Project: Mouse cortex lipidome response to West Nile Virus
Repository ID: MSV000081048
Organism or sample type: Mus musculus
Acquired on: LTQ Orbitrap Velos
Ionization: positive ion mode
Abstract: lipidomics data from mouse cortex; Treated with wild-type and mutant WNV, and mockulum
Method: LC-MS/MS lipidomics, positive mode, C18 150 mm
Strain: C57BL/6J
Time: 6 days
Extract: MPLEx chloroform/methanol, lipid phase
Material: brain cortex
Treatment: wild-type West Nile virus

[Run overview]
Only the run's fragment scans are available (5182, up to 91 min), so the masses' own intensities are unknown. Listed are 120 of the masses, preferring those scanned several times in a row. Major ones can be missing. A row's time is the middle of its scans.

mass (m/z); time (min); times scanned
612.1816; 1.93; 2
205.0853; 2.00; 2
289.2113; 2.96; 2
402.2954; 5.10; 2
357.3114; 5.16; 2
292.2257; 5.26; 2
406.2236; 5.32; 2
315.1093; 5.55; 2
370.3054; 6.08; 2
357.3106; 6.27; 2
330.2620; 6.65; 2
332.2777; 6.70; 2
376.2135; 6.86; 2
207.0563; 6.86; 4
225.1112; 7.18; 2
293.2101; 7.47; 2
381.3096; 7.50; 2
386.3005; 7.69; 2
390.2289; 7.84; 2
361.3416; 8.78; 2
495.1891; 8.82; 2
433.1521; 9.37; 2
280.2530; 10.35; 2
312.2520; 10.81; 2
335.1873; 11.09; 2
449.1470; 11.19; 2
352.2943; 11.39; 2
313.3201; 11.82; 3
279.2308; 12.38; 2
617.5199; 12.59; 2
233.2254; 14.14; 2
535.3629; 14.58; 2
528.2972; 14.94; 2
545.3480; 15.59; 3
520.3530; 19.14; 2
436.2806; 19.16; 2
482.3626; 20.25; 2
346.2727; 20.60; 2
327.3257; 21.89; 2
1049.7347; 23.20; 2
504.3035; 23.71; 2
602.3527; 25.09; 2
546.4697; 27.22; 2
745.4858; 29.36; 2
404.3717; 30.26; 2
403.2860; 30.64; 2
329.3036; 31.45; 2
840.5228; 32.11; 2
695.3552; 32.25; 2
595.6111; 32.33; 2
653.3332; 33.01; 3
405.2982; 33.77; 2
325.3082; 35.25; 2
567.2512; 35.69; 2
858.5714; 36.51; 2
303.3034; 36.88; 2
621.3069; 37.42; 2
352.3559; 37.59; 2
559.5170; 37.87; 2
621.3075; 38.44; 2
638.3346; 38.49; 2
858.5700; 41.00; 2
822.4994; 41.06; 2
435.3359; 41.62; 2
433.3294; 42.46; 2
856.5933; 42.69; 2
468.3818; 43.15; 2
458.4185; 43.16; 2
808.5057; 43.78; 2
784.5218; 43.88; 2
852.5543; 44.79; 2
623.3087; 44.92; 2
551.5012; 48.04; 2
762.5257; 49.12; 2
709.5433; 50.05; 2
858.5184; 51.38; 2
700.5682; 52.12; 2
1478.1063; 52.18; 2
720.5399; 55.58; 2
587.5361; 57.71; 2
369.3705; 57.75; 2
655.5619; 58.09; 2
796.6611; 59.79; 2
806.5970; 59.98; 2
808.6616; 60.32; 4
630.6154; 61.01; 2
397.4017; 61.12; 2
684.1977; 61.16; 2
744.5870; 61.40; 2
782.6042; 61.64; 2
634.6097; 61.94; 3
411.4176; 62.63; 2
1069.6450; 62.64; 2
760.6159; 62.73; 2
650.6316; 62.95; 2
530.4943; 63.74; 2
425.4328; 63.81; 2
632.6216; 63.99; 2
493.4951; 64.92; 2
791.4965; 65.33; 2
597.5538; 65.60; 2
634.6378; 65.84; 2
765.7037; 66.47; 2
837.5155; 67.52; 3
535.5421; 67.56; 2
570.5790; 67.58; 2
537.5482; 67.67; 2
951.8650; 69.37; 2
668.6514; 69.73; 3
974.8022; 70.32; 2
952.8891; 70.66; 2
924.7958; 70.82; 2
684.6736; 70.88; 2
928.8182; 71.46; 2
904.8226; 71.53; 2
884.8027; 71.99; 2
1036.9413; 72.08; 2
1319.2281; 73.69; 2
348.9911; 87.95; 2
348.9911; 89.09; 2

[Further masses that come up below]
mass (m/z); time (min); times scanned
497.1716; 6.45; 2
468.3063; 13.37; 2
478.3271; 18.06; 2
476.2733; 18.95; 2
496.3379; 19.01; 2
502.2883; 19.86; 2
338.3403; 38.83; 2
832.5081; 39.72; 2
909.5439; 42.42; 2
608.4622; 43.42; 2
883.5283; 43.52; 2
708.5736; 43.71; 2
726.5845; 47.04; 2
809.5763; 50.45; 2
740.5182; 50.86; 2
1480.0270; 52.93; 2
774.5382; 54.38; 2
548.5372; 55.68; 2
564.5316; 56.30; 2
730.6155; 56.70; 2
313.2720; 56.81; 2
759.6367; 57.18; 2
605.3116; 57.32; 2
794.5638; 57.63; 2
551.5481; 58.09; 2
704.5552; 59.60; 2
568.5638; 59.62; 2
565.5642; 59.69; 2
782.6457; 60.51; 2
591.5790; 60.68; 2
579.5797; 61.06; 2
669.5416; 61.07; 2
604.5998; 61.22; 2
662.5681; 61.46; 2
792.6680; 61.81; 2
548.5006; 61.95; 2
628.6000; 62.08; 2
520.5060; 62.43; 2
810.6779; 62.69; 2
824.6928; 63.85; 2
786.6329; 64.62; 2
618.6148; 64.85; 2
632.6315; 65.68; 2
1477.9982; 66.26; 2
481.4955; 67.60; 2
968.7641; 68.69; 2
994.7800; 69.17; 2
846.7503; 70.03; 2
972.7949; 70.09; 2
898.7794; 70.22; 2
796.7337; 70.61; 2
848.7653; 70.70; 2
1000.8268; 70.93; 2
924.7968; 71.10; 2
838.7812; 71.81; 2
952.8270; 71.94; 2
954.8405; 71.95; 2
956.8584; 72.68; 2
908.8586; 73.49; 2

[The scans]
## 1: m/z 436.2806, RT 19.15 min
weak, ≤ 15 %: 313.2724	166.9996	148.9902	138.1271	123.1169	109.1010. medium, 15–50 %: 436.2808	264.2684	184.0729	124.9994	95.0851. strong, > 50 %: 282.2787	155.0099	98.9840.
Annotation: A weak lead: LPE O-16:2, C21H42NO6P, [M+H]+.
Annotated peaks: 436.2808: C21H43NO6P+ precursor; 313.2724: C19H37O3+ loss of C2H6NO3P; 282.2787: C18H36NO+ loss of C3H7O5P; 264.2684: C18H34N+ loss of C3H9O6P; 184.0729: C5H15NO4P+; 155.0099: C3H8O5P+; 138.1271: C9H16N+; 124.9994: C2H6O4P+; 123.1169: C9H15+; 109.1010: C8H13+; 98.9840: H4O4P+; 95.0851: C7H11+

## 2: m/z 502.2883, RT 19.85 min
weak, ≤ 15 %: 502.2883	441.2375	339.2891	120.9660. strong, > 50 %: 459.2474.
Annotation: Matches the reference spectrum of LPE 18:1: C23H46NO7P, ion [M+Na]+. Compound class: lysophosphatidylethanolamine.
Annotated peaks: 502.2883: C23H46NNaO7P+ precursor; 459.2474: C21H41NaO7P+ loss of C2H5N; 441.2375: C21H39NaO6P+ loss of C2H7NO; 339.2891: C21H39O3+ loss of C2H7NNaO4P

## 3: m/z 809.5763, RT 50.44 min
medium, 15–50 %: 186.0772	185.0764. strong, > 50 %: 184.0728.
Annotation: A weak lead: PE 40:6, C45H78NO8P, [M+NH4]+. This scan alone may not settle the call.
Annotated peaks: 184.0728: C5H15NO4P+

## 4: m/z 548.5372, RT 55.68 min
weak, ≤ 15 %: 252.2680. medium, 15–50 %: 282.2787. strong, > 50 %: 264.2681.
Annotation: ceramide; Cer 18:1;O2/18:0; C36H71NO3; [M+H-H2O]+.
Annotated peaks: 282.2787: C18H36NO+; 264.2681: C18H34N+; 252.2680: C17H34N+

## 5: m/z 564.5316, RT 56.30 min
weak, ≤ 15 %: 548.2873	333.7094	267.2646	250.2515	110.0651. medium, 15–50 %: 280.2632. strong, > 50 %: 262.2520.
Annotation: A weak lead: Cer 36:2;O2, C36H69NO3, [M+H]+.
Annotated peaks: 280.2632: C18H34NO+; 262.2520: C18H32N+; 250.2515: C17H32N+

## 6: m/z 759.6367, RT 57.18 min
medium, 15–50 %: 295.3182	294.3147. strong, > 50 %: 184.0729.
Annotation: sphingomyelin; SM 38:1;O2; C43H87N2O6P; [M+H]+. Sum composition; the individual chains are not resolved.
Annotated peaks: 294.3147: C20H40N+; 184.0729: C5H15NO4P+

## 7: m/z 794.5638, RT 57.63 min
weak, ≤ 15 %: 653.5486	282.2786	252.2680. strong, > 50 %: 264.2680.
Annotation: Likely the lipid PE 40:5 (C45H80NO8P, [M+H]+).
Annotated peaks: 653.5486: C43H73O4+ loss of C2H8NO4P; 282.2786: C18H36NO+; 264.2680: C18H34N+; 252.2680: C17H34N+

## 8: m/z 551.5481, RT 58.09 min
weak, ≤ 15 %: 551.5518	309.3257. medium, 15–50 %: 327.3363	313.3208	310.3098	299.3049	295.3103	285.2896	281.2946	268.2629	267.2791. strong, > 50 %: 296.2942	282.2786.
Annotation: Tentatively N-[2-(hexadecanoylamino)ethyl]heptadecanamide, CCCCCCCCCCCCCCCCC(=O)NCCNC(=O)CCCCCCCCCCCCCCC or a related isomer (C35H70N2O2, [M+H]+). Likely class: Fatty Acyls.
Annotated peaks: 551.5518: C35H71N2O2+ precursor; 327.3363: C20H43N2O+; 313.3208: C19H41N2O+; 310.3098: C20H40NO+; 309.3257: C20H41N2+; 299.3049: C18H39N2O+; 296.2942: C19H38NO+; 295.3103: C19H39N2+; 285.2896: C17H37N2O+; 282.2786: C18H36NO+; 281.2946: C18H37N2+; 268.2629: C17H34NO+; 267.2791: C17H35N2+

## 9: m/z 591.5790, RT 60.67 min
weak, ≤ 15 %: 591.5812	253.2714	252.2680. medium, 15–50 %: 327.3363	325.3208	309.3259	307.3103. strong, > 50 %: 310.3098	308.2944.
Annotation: Tentatively N-[2-[[(Z)-octadec-9-enoyl]amino]ethyl]octadecanamide, CCCCCCCCC=CCCCCCCCC(=O)NCCNC(=O)CCCCCCCCCCCCCCCCC or a related isomer (C38H74N2O2, [M+H]+). Likely class: Fatty Acyls.
Annotated peaks: 591.5812: C38H75N2O2+ precursor; 327.3363: C20H43N2O+; 325.3208: C20H41N2O+; 310.3098: C20H40NO+; 309.3259: C20H41N2+; 308.2944: C20H38NO+; 307.3103: C20H39N2+; 252.2680: C17H34N+

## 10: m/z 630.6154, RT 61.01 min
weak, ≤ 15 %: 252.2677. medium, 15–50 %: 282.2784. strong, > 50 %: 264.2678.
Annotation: The fragments point to ceramide: Cer 18:1;O2/24:1, C42H81NO3, [M+H-H2O]+.
Annotated peaks: 282.2784: C18H36NO+; 264.2678: C18H34N+; 252.2677: C17H34N+

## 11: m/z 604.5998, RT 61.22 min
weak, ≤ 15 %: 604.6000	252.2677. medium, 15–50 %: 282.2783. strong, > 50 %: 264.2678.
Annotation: Fragments are those of a ceramide. Mass fits Cer 18:1;O2/22:0, C40H79NO3, as [M+H-H2O]+.
Annotated peaks: 604.6000: C40H78NO2+ precursor; 282.2783: C18H36NO+; 264.2678: C18H34N+; 252.2677: C17H34N+

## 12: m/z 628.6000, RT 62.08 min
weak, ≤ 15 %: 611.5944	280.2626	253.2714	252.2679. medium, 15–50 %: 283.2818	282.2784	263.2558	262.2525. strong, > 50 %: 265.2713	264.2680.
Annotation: [M+H-H2O]+ of Cer 18:1;O2/24:2, C42H79NO3 (rule-based lipid annotation). Double-bond positions are not determined.
Annotated peaks: 282.2784: C18H36NO+; 280.2626: C18H34NO+; 264.2680: C18H34N+; 262.2525: C18H32N+; 252.2679: C17H34N+

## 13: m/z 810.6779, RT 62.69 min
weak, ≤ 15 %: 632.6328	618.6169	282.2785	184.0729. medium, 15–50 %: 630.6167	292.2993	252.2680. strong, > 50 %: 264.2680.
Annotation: Level 3: HexCer 18:1;O2/24:1 | C48H91NO8 | [M+H]+. Double-bond positions are not determined.
Annotated peaks: 632.6328: C42H82NO2+ loss of C6H10O6; 630.6167: C42H80NO2+ loss of C6H12O6; 618.6169: C41H80NO2+ loss of C7H12O6; 292.2993: C20H38N+; 282.2785: C18H36NO+; 264.2680: C18H34N+; 252.2680: C17H34N+

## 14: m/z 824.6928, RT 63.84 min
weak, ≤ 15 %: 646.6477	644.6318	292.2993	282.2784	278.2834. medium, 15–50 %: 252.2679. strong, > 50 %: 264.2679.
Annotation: The fragments point to hexosylceramide: HexCer 18:1;O2/25:1, C49H93NO8, [M+H]+. Double-bond positions are not determined.
Annotated peaks: 646.6477: C43H84NO2+ loss of C6H10O6; 644.6318: C43H82NO2+ loss of C6H12O6; 292.2993: C20H38N+; 282.2784: C18H36NO+; 278.2834: C19H36N+; 264.2679: C18H34N+; 252.2679: C17H34N+

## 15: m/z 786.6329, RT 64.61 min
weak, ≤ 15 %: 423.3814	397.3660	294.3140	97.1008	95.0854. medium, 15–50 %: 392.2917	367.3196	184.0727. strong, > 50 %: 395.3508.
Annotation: A weak lead: PE O-40:2, C45H88NO7P, [M+H]+.
Annotated peaks: 423.3814: C27H51O3+; 397.3660: C25H49O3+; 395.3508: C25H47O3+; 392.2917: C20H43NO4P+; 367.3196: C23H43O3+; 294.3140: C20H40N+; 184.0727: C5H15NO4P+; 97.1008: C7H13+; 95.0854: C7H11+

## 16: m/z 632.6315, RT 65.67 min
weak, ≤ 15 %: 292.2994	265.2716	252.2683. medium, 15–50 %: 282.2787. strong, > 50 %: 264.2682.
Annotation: [M+H-H2O]+ of Cer 18:1;O2/24:0, C42H83NO3 (rule-based lipid annotation). Double-bond positions are not determined.
Annotated peaks: 292.2994: C20H38N+; 282.2787: C18H36NO+; 264.2682: C18H34N+; 252.2683: C17H34N+

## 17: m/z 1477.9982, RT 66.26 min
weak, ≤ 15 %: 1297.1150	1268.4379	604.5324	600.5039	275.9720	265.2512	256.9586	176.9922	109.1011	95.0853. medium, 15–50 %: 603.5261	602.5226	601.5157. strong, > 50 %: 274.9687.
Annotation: A weak lead: CL 72:5, C81H148O17P2, [M+Na]+. This scan alone may not settle the call.
Annotated peaks: 274.9687: C3H10NaO9P2+; 265.2512: C18H33O+; 256.9586: C3H8NaO8P2+; 176.9922: C3H7NaO5P+; 109.1011: C8H13+; 95.0853: C7H11+

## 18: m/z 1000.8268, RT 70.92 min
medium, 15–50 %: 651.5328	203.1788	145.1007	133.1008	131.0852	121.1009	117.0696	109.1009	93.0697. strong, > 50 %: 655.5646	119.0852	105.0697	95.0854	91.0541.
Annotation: Lipid: TG 62:10 (C65H106O6, [M+NH4]+). Sum composition; the individual chains are not resolved.
Annotated peaks: 655.5646: C43H75O4+; 651.5328: C43H71O4+; 203.1788: C15H23+; 145.1007: C11H13+; 133.1008: C10H13+; 131.0852: C10H11+; 121.1009: C9H13+; 119.0852: C9H11+; 117.0696: C9H9+; 109.1009: C8H13+; 105.0697: C8H9+; 95.0854: C7H11+; 93.0697: C7H9+; 91.0541: C7H7+

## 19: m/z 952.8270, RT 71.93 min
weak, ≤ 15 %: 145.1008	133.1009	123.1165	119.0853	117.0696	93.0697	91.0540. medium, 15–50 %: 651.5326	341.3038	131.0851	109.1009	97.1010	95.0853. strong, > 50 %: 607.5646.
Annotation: Lipid: TG 58:6 (C61H106O6, [M+NH4]+).
Annotated peaks: 651.5326: C43H71O4+; 607.5646: C39H75O4+; 341.3038: C21H41O3+; 145.1008: C11H13+; 133.1009: C10H13+; 131.0851: C10H11+; 123.1165: C9H15+; 119.0853: C9H11+; 117.0696: C9H9+; 109.1009: C8H13+; 97.1010: C7H13+; 95.0853: C7H11+; 93.0697: C7H9+; 91.0540: C7H7+

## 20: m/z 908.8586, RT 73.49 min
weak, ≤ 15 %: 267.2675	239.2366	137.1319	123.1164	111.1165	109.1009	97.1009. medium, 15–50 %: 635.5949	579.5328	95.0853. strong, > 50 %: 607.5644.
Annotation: Lipid: TG 54:0 (C57H110O6, [M+NH4]+). Sum composition; the individual chains are not resolved.
Annotated peaks: 635.5949: C41H79O4+; 607.5644: C39H75O4+; 579.5328: C37H71O4+; 267.2675: C18H35O+; 239.2366: C16H31O+; 137.1319: C10H17+; 123.1164: C9H15+; 111.1165: C8H15+; 109.1009: C8H13+; 97.1009: C7H13+; 95.0853: C7H11+

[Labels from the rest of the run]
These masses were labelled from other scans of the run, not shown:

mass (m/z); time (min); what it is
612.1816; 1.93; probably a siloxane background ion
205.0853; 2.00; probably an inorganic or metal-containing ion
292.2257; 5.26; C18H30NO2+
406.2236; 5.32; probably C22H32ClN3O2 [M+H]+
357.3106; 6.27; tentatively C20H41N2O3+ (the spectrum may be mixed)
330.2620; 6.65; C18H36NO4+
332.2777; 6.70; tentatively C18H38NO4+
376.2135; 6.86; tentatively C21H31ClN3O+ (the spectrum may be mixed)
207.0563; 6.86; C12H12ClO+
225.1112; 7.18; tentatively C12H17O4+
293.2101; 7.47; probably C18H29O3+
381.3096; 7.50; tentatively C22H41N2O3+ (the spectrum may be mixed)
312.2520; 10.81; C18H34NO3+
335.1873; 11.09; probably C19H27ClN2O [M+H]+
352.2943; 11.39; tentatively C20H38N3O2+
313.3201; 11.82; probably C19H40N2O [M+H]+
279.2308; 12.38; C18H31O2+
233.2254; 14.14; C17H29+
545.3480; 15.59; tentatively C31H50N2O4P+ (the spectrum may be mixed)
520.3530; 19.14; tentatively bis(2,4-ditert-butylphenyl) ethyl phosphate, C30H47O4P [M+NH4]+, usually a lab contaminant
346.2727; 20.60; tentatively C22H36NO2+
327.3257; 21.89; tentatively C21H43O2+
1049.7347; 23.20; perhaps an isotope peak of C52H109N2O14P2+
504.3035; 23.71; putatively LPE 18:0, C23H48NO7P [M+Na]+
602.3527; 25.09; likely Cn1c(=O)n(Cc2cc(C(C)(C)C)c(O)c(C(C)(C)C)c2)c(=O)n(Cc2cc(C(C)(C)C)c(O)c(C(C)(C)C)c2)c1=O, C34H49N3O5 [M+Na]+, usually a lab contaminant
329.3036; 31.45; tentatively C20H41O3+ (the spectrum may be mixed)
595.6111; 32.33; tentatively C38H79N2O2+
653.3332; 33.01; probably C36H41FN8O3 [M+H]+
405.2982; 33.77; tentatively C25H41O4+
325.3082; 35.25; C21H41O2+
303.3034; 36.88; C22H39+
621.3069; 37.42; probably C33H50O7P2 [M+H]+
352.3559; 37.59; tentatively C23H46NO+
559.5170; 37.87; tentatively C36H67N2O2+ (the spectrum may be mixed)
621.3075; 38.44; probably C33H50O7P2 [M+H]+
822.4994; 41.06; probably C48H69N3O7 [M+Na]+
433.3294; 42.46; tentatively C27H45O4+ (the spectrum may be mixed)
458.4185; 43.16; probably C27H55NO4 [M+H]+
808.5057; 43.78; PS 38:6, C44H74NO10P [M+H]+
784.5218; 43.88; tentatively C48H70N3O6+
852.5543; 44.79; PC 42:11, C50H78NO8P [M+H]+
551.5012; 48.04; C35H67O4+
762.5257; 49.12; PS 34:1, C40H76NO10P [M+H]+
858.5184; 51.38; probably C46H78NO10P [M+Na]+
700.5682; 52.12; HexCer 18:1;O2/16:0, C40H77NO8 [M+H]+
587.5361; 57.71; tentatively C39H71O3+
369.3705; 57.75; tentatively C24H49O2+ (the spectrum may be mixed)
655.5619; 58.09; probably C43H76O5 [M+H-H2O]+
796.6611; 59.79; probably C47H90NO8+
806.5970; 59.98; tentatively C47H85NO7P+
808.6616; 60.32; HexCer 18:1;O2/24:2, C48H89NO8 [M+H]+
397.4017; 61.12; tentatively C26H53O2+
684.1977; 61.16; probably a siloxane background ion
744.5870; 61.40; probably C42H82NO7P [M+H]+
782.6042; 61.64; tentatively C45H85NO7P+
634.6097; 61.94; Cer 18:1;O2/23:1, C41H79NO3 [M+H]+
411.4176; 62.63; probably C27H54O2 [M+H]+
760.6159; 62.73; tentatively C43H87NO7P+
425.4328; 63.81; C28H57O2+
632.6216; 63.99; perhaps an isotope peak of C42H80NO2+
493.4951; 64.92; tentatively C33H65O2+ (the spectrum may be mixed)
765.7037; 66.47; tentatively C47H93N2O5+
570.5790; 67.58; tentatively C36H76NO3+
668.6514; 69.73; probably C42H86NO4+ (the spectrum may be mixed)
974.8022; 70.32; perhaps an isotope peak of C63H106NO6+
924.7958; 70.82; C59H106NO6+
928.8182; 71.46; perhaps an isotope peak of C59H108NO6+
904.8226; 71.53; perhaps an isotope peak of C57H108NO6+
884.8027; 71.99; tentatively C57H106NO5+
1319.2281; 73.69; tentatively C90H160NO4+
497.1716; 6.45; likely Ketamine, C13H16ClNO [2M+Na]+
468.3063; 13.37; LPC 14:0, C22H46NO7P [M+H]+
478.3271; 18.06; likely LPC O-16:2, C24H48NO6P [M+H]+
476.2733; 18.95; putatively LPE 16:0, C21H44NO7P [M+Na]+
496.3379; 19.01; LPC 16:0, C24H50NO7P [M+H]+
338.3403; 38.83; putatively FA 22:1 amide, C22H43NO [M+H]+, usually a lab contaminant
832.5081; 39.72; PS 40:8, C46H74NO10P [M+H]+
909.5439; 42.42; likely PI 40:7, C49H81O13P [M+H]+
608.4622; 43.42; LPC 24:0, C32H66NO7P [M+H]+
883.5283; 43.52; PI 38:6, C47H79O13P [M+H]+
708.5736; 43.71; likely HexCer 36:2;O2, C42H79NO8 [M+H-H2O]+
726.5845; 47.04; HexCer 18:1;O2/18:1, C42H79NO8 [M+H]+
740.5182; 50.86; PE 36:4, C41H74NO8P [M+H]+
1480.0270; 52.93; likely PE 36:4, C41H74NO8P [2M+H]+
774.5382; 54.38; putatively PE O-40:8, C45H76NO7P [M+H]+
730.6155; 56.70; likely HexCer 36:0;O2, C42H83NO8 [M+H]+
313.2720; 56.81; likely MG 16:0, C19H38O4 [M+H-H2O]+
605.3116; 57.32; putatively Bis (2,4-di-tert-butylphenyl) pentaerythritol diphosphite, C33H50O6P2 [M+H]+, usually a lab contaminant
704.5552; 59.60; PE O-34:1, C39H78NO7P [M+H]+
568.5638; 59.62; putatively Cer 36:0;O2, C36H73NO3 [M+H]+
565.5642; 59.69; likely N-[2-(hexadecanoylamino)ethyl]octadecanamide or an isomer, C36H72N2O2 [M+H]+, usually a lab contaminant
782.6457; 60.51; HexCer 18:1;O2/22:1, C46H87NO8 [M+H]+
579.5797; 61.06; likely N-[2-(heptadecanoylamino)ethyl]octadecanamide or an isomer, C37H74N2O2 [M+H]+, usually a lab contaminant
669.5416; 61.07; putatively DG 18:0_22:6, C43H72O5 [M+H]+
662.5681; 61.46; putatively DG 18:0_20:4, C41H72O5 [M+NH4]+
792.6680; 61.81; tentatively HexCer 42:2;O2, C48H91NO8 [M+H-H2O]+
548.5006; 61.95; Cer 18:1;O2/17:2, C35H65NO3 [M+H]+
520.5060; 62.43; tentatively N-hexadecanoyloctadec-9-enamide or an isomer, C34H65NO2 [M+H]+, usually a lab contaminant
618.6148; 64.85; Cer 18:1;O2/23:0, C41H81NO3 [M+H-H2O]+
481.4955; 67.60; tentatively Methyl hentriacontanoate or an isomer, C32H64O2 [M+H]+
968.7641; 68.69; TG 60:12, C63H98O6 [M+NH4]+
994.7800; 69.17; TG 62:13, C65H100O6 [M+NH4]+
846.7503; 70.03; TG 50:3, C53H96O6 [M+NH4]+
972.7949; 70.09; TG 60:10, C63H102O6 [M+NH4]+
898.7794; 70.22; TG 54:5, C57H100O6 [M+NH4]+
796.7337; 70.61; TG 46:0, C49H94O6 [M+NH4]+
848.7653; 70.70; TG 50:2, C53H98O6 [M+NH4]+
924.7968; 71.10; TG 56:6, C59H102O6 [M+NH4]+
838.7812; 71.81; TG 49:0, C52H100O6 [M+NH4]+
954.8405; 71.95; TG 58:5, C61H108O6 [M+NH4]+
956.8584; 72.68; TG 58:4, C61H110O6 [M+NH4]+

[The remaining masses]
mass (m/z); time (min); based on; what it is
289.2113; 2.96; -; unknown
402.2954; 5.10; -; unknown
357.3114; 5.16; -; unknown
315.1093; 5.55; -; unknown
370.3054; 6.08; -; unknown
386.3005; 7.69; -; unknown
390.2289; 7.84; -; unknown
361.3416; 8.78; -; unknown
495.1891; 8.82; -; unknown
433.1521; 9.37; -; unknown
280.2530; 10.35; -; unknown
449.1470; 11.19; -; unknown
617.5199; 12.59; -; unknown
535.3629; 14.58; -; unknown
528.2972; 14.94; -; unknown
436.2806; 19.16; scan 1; tentatively LPE O-16:2, C21H42NO6P [M+H]+
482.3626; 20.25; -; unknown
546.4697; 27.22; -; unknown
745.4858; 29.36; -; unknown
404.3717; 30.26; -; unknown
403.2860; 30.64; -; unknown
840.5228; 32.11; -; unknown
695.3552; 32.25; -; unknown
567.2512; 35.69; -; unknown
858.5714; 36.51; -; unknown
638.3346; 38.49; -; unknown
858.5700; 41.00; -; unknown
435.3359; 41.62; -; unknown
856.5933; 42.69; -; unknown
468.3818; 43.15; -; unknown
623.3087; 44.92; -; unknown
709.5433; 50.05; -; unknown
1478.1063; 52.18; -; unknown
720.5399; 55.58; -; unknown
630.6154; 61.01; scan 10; Cer 18:1;O2/24:1, C42H81NO3 [M+H-H2O]+
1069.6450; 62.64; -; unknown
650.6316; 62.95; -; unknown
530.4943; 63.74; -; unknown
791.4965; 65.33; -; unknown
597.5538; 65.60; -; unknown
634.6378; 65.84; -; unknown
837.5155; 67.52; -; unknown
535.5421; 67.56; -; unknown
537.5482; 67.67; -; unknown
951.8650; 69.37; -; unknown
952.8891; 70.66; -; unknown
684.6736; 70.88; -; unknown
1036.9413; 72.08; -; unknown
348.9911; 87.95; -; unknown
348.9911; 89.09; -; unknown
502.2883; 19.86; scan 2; putatively LPE 18:1, C23H46NO7P [M+Na]+
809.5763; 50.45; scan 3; tentatively PE 40:6, C45H78NO8P [M+NH4]+
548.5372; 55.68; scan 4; Cer 18:1;O2/18:0, C36H71NO3 [M+H-H2O]+
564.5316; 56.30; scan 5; tentatively Cer 36:2;O2, C36H69NO3 [M+H]+
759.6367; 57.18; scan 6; SM 38:1;O2, C43H87N2O6P [M+H]+
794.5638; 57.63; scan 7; likely PE 40:5, C45H80NO8P [M+H]+
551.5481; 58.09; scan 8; tentatively N-[2-(hexadecanoylamino)ethyl]heptadecanamide or an isomer, C35H70N2O2 [M+H]+, usually a lab contaminant
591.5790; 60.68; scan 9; tentatively N-[2-[[(Z)-octadec-9-enoyl]amino]ethyl]octadecanamide or an isomer, C38H74N2O2 [M+H]+, usually a lab contaminant
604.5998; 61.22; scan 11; Cer 18:1;O2/22:0, C40H79NO3 [M+H-H2O]+
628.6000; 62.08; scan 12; Cer 18:1;O2/24:2, C42H79NO3 [M+H-H2O]+
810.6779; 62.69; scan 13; HexCer 18:1;O2/24:1, C48H91NO8 [M+H]+
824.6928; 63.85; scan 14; HexCer 18:1;O2/25:1, C49H93NO8 [M+H]+
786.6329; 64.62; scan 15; tentatively PE O-40:2, C45H88NO7P [M+H]+
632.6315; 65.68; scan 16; Cer 18:1;O2/24:0, C42H83NO3 [M+H-H2O]+
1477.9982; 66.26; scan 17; tentatively CL 72:5, C81H148O17P2 [M+Na]+
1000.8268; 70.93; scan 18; TG 62:10, C65H106O6 [M+NH4]+
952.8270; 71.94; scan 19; TG 58:6, C61H106O6 [M+NH4]+
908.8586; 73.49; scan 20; TG 54:0, C57H110O6 [M+NH4]+

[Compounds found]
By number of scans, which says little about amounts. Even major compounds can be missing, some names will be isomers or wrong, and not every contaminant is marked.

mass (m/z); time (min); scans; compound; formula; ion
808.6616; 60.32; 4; HexCer 18:1;O2/24:2; C48H89NO8; [M+H]+
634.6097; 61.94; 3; Cer 18:1;O2/23:1; C41H79NO3; [M+H]+
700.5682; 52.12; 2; HexCer 18:1;O2/16:0; C40H77NO8; [M+H]+
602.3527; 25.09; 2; likely Cn1c(=O)n(Cc2cc(C(C)(C)C)c(O)c(C(C)(C)C)c2)c(=O)n(Cc2cc(C(C)(C)C)c(O)c(C(C)(C)C)c2)c1=O, usually a lab contaminant; C34H49N3O5; [M+Na]+
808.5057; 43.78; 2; PS 38:6; C44H74NO10P; [M+H]+
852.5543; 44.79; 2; PC 42:11; C50H78NO8P; [M+H]+
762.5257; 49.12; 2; PS 34:1; C40H76NO10P; [M+H]+
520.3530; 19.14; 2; tentatively bis(2,4-ditert-butylphenyl) ethyl phosphate, usually a lab contaminant; C30H47O4P; [M+NH4]+
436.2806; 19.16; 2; tentatively LPE O-16:2; C21H42NO6P; [M+H]+
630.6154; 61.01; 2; Cer 18:1;O2/24:1; C42H81NO3; [M+H-H2O]+
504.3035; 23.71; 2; putatively LPE 18:0; C23H48NO7P; [M+Na]+
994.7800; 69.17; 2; TG 62:13; C65H100O6; [M+NH4]+
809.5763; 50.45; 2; tentatively PE 40:6; C45H78NO8P; [M+NH4]+
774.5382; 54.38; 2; putatively PE O-40:8; C45H76NO7P; [M+H]+
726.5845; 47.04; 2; HexCer 18:1;O2/18:1; C42H79NO8; [M+H]+
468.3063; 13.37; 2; LPC 14:0; C22H46NO7P; [M+H]+
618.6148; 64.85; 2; Cer 18:1;O2/23:0; C41H81NO3; [M+H-H2O]+
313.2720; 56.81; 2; likely MG 16:0; C19H38O4; [M+H-H2O]+
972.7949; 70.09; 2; TG 60:10; C63H102O6; [M+NH4]+
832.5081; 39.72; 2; PS 40:8; C46H74NO10P; [M+H]+
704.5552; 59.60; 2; PE O-34:1; C39H78NO7P; [M+H]+
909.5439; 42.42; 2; likely PI 40:7; C49H81O13P; [M+H]+
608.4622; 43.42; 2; LPC 24:0; C32H66NO7P; [M+H]+
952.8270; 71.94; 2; TG 58:6; C61H106O6; [M+NH4]+
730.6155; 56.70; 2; likely HexCer 36:0;O2; C42H83NO8; [M+H]+
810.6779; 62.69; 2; HexCer 18:1;O2/24:1; C48H91NO8; [M+H]+
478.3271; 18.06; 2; likely LPC O-16:2; C24H48NO6P; [M+H]+
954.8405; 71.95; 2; TG 58:5; C61H108O6; [M+NH4]+
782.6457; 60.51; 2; HexCer 18:1;O2/22:1; C46H87NO8; [M+H]+
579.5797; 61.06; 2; likely N-[2-(heptadecanoylamino)ethyl]octadecanamide or an isomer, usually a lab contaminant; C37H74N2O2; [M+H]+
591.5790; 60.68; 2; tentatively N-[2-[[(Z)-octadec-9-enoyl]amino]ethyl]octadecanamide or an isomer, usually a lab contaminant; C38H74N2O2; [M+H]+
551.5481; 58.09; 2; tentatively N-[2-(hexadecanoylamino)ethyl]heptadecanamide or an isomer, usually a lab contaminant; C35H70N2O2; [M+H]+
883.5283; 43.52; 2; PI 38:6; C47H79O13P; [M+H]+
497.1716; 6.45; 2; likely Ketamine; C13H16ClNO; [2M+Na]+
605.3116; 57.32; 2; putatively Bis (2,4-di-tert-butylphenyl) pentaerythritol diphosphite, usually a lab contaminant; C33H50O6P2; [M+H]+
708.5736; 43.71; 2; likely HexCer 36:2;O2; C42H79NO8; [M+H-H2O]+
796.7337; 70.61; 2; TG 46:0; C49H94O6; [M+NH4]+
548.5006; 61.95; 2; Cer 18:1;O2/17:2; C35H65NO3; [M+H]+
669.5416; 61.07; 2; putatively DG 18:0_22:6; C43H72O5; [M+H]+
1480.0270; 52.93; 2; likely PE 36:4; C41H74NO8P; [2M+H]+
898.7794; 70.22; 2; TG 54:5; C57H100O6; [M+NH4]+
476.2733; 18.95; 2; putatively LPE 16:0; C21H44NO7P; [M+Na]+
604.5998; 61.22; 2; Cer 18:1;O2/22:0; C40H79NO3; [M+H-H2O]+
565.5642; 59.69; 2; likely N-[2-(hexadecanoylamino)ethyl]octadecanamide or an isomer, usually a lab contaminant; C36H72N2O2; [M+H]+
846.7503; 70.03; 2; TG 50:3; C53H96O6; [M+NH4]+
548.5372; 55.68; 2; Cer 18:1;O2/18:0; C36H71NO3; [M+H-H2O]+
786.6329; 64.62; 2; tentatively PE O-40:2; C45H88NO7P; [M+H]+
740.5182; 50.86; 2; PE 36:4; C41H74NO8P; [M+H]+
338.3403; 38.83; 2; putatively FA 22:1 amide, usually a lab contaminant; C22H43NO; [M+H]+
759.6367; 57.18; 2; SM 38:1;O2; C43H87N2O6P; [M+H]+
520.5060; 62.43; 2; tentatively N-hexadecanoyloctadec-9-enamide or an isomer, usually a lab contaminant; C34H65NO2; [M+H]+
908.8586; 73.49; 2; TG 54:0; C57H110O6; [M+NH4]+
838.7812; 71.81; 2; TG 49:0; C52H100O6; [M+NH4]+
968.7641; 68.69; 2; TG 60:12; C63H98O6; [M+NH4]+
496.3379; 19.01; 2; LPC 16:0; C24H50NO7P; [M+H]+
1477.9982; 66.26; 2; tentatively CL 72:5; C81H148O17P2; [M+Na]+
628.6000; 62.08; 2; Cer 18:1;O2/24:2; C42H79NO3; [M+H-H2O]+
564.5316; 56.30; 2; tentatively Cer 36:2;O2; C36H69NO3; [M+H]+
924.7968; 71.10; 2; TG 56:6; C59H102O6; [M+NH4]+
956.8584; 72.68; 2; TG 58:4; C61H110O6; [M+NH4]+
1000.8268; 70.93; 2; TG 62:10; C65H106O6; [M+NH4]+
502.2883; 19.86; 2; putatively LPE 18:1; C23H46NO7P; [M+Na]+
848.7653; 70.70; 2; TG 50:2; C53H98O6; [M+NH4]+
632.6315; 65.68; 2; Cer 18:1;O2/24:0; C42H83NO3; [M+H-H2O]+
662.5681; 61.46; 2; putatively DG 18:0_20:4; C41H72O5; [M+NH4]+
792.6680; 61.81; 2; tentatively HexCer 42:2;O2; C48H91NO8; [M+H-H2O]+
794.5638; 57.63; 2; likely PE 40:5; C45H80NO8P; [M+H]+
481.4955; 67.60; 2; tentatively Methyl hentriacontanoate or an isomer; C32H64O2; [M+H]+
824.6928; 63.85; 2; HexCer 18:1;O2/25:1; C49H93NO8; [M+H]+
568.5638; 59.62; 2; putatively Cer 36:0;O2; C36H73NO3; [M+H]+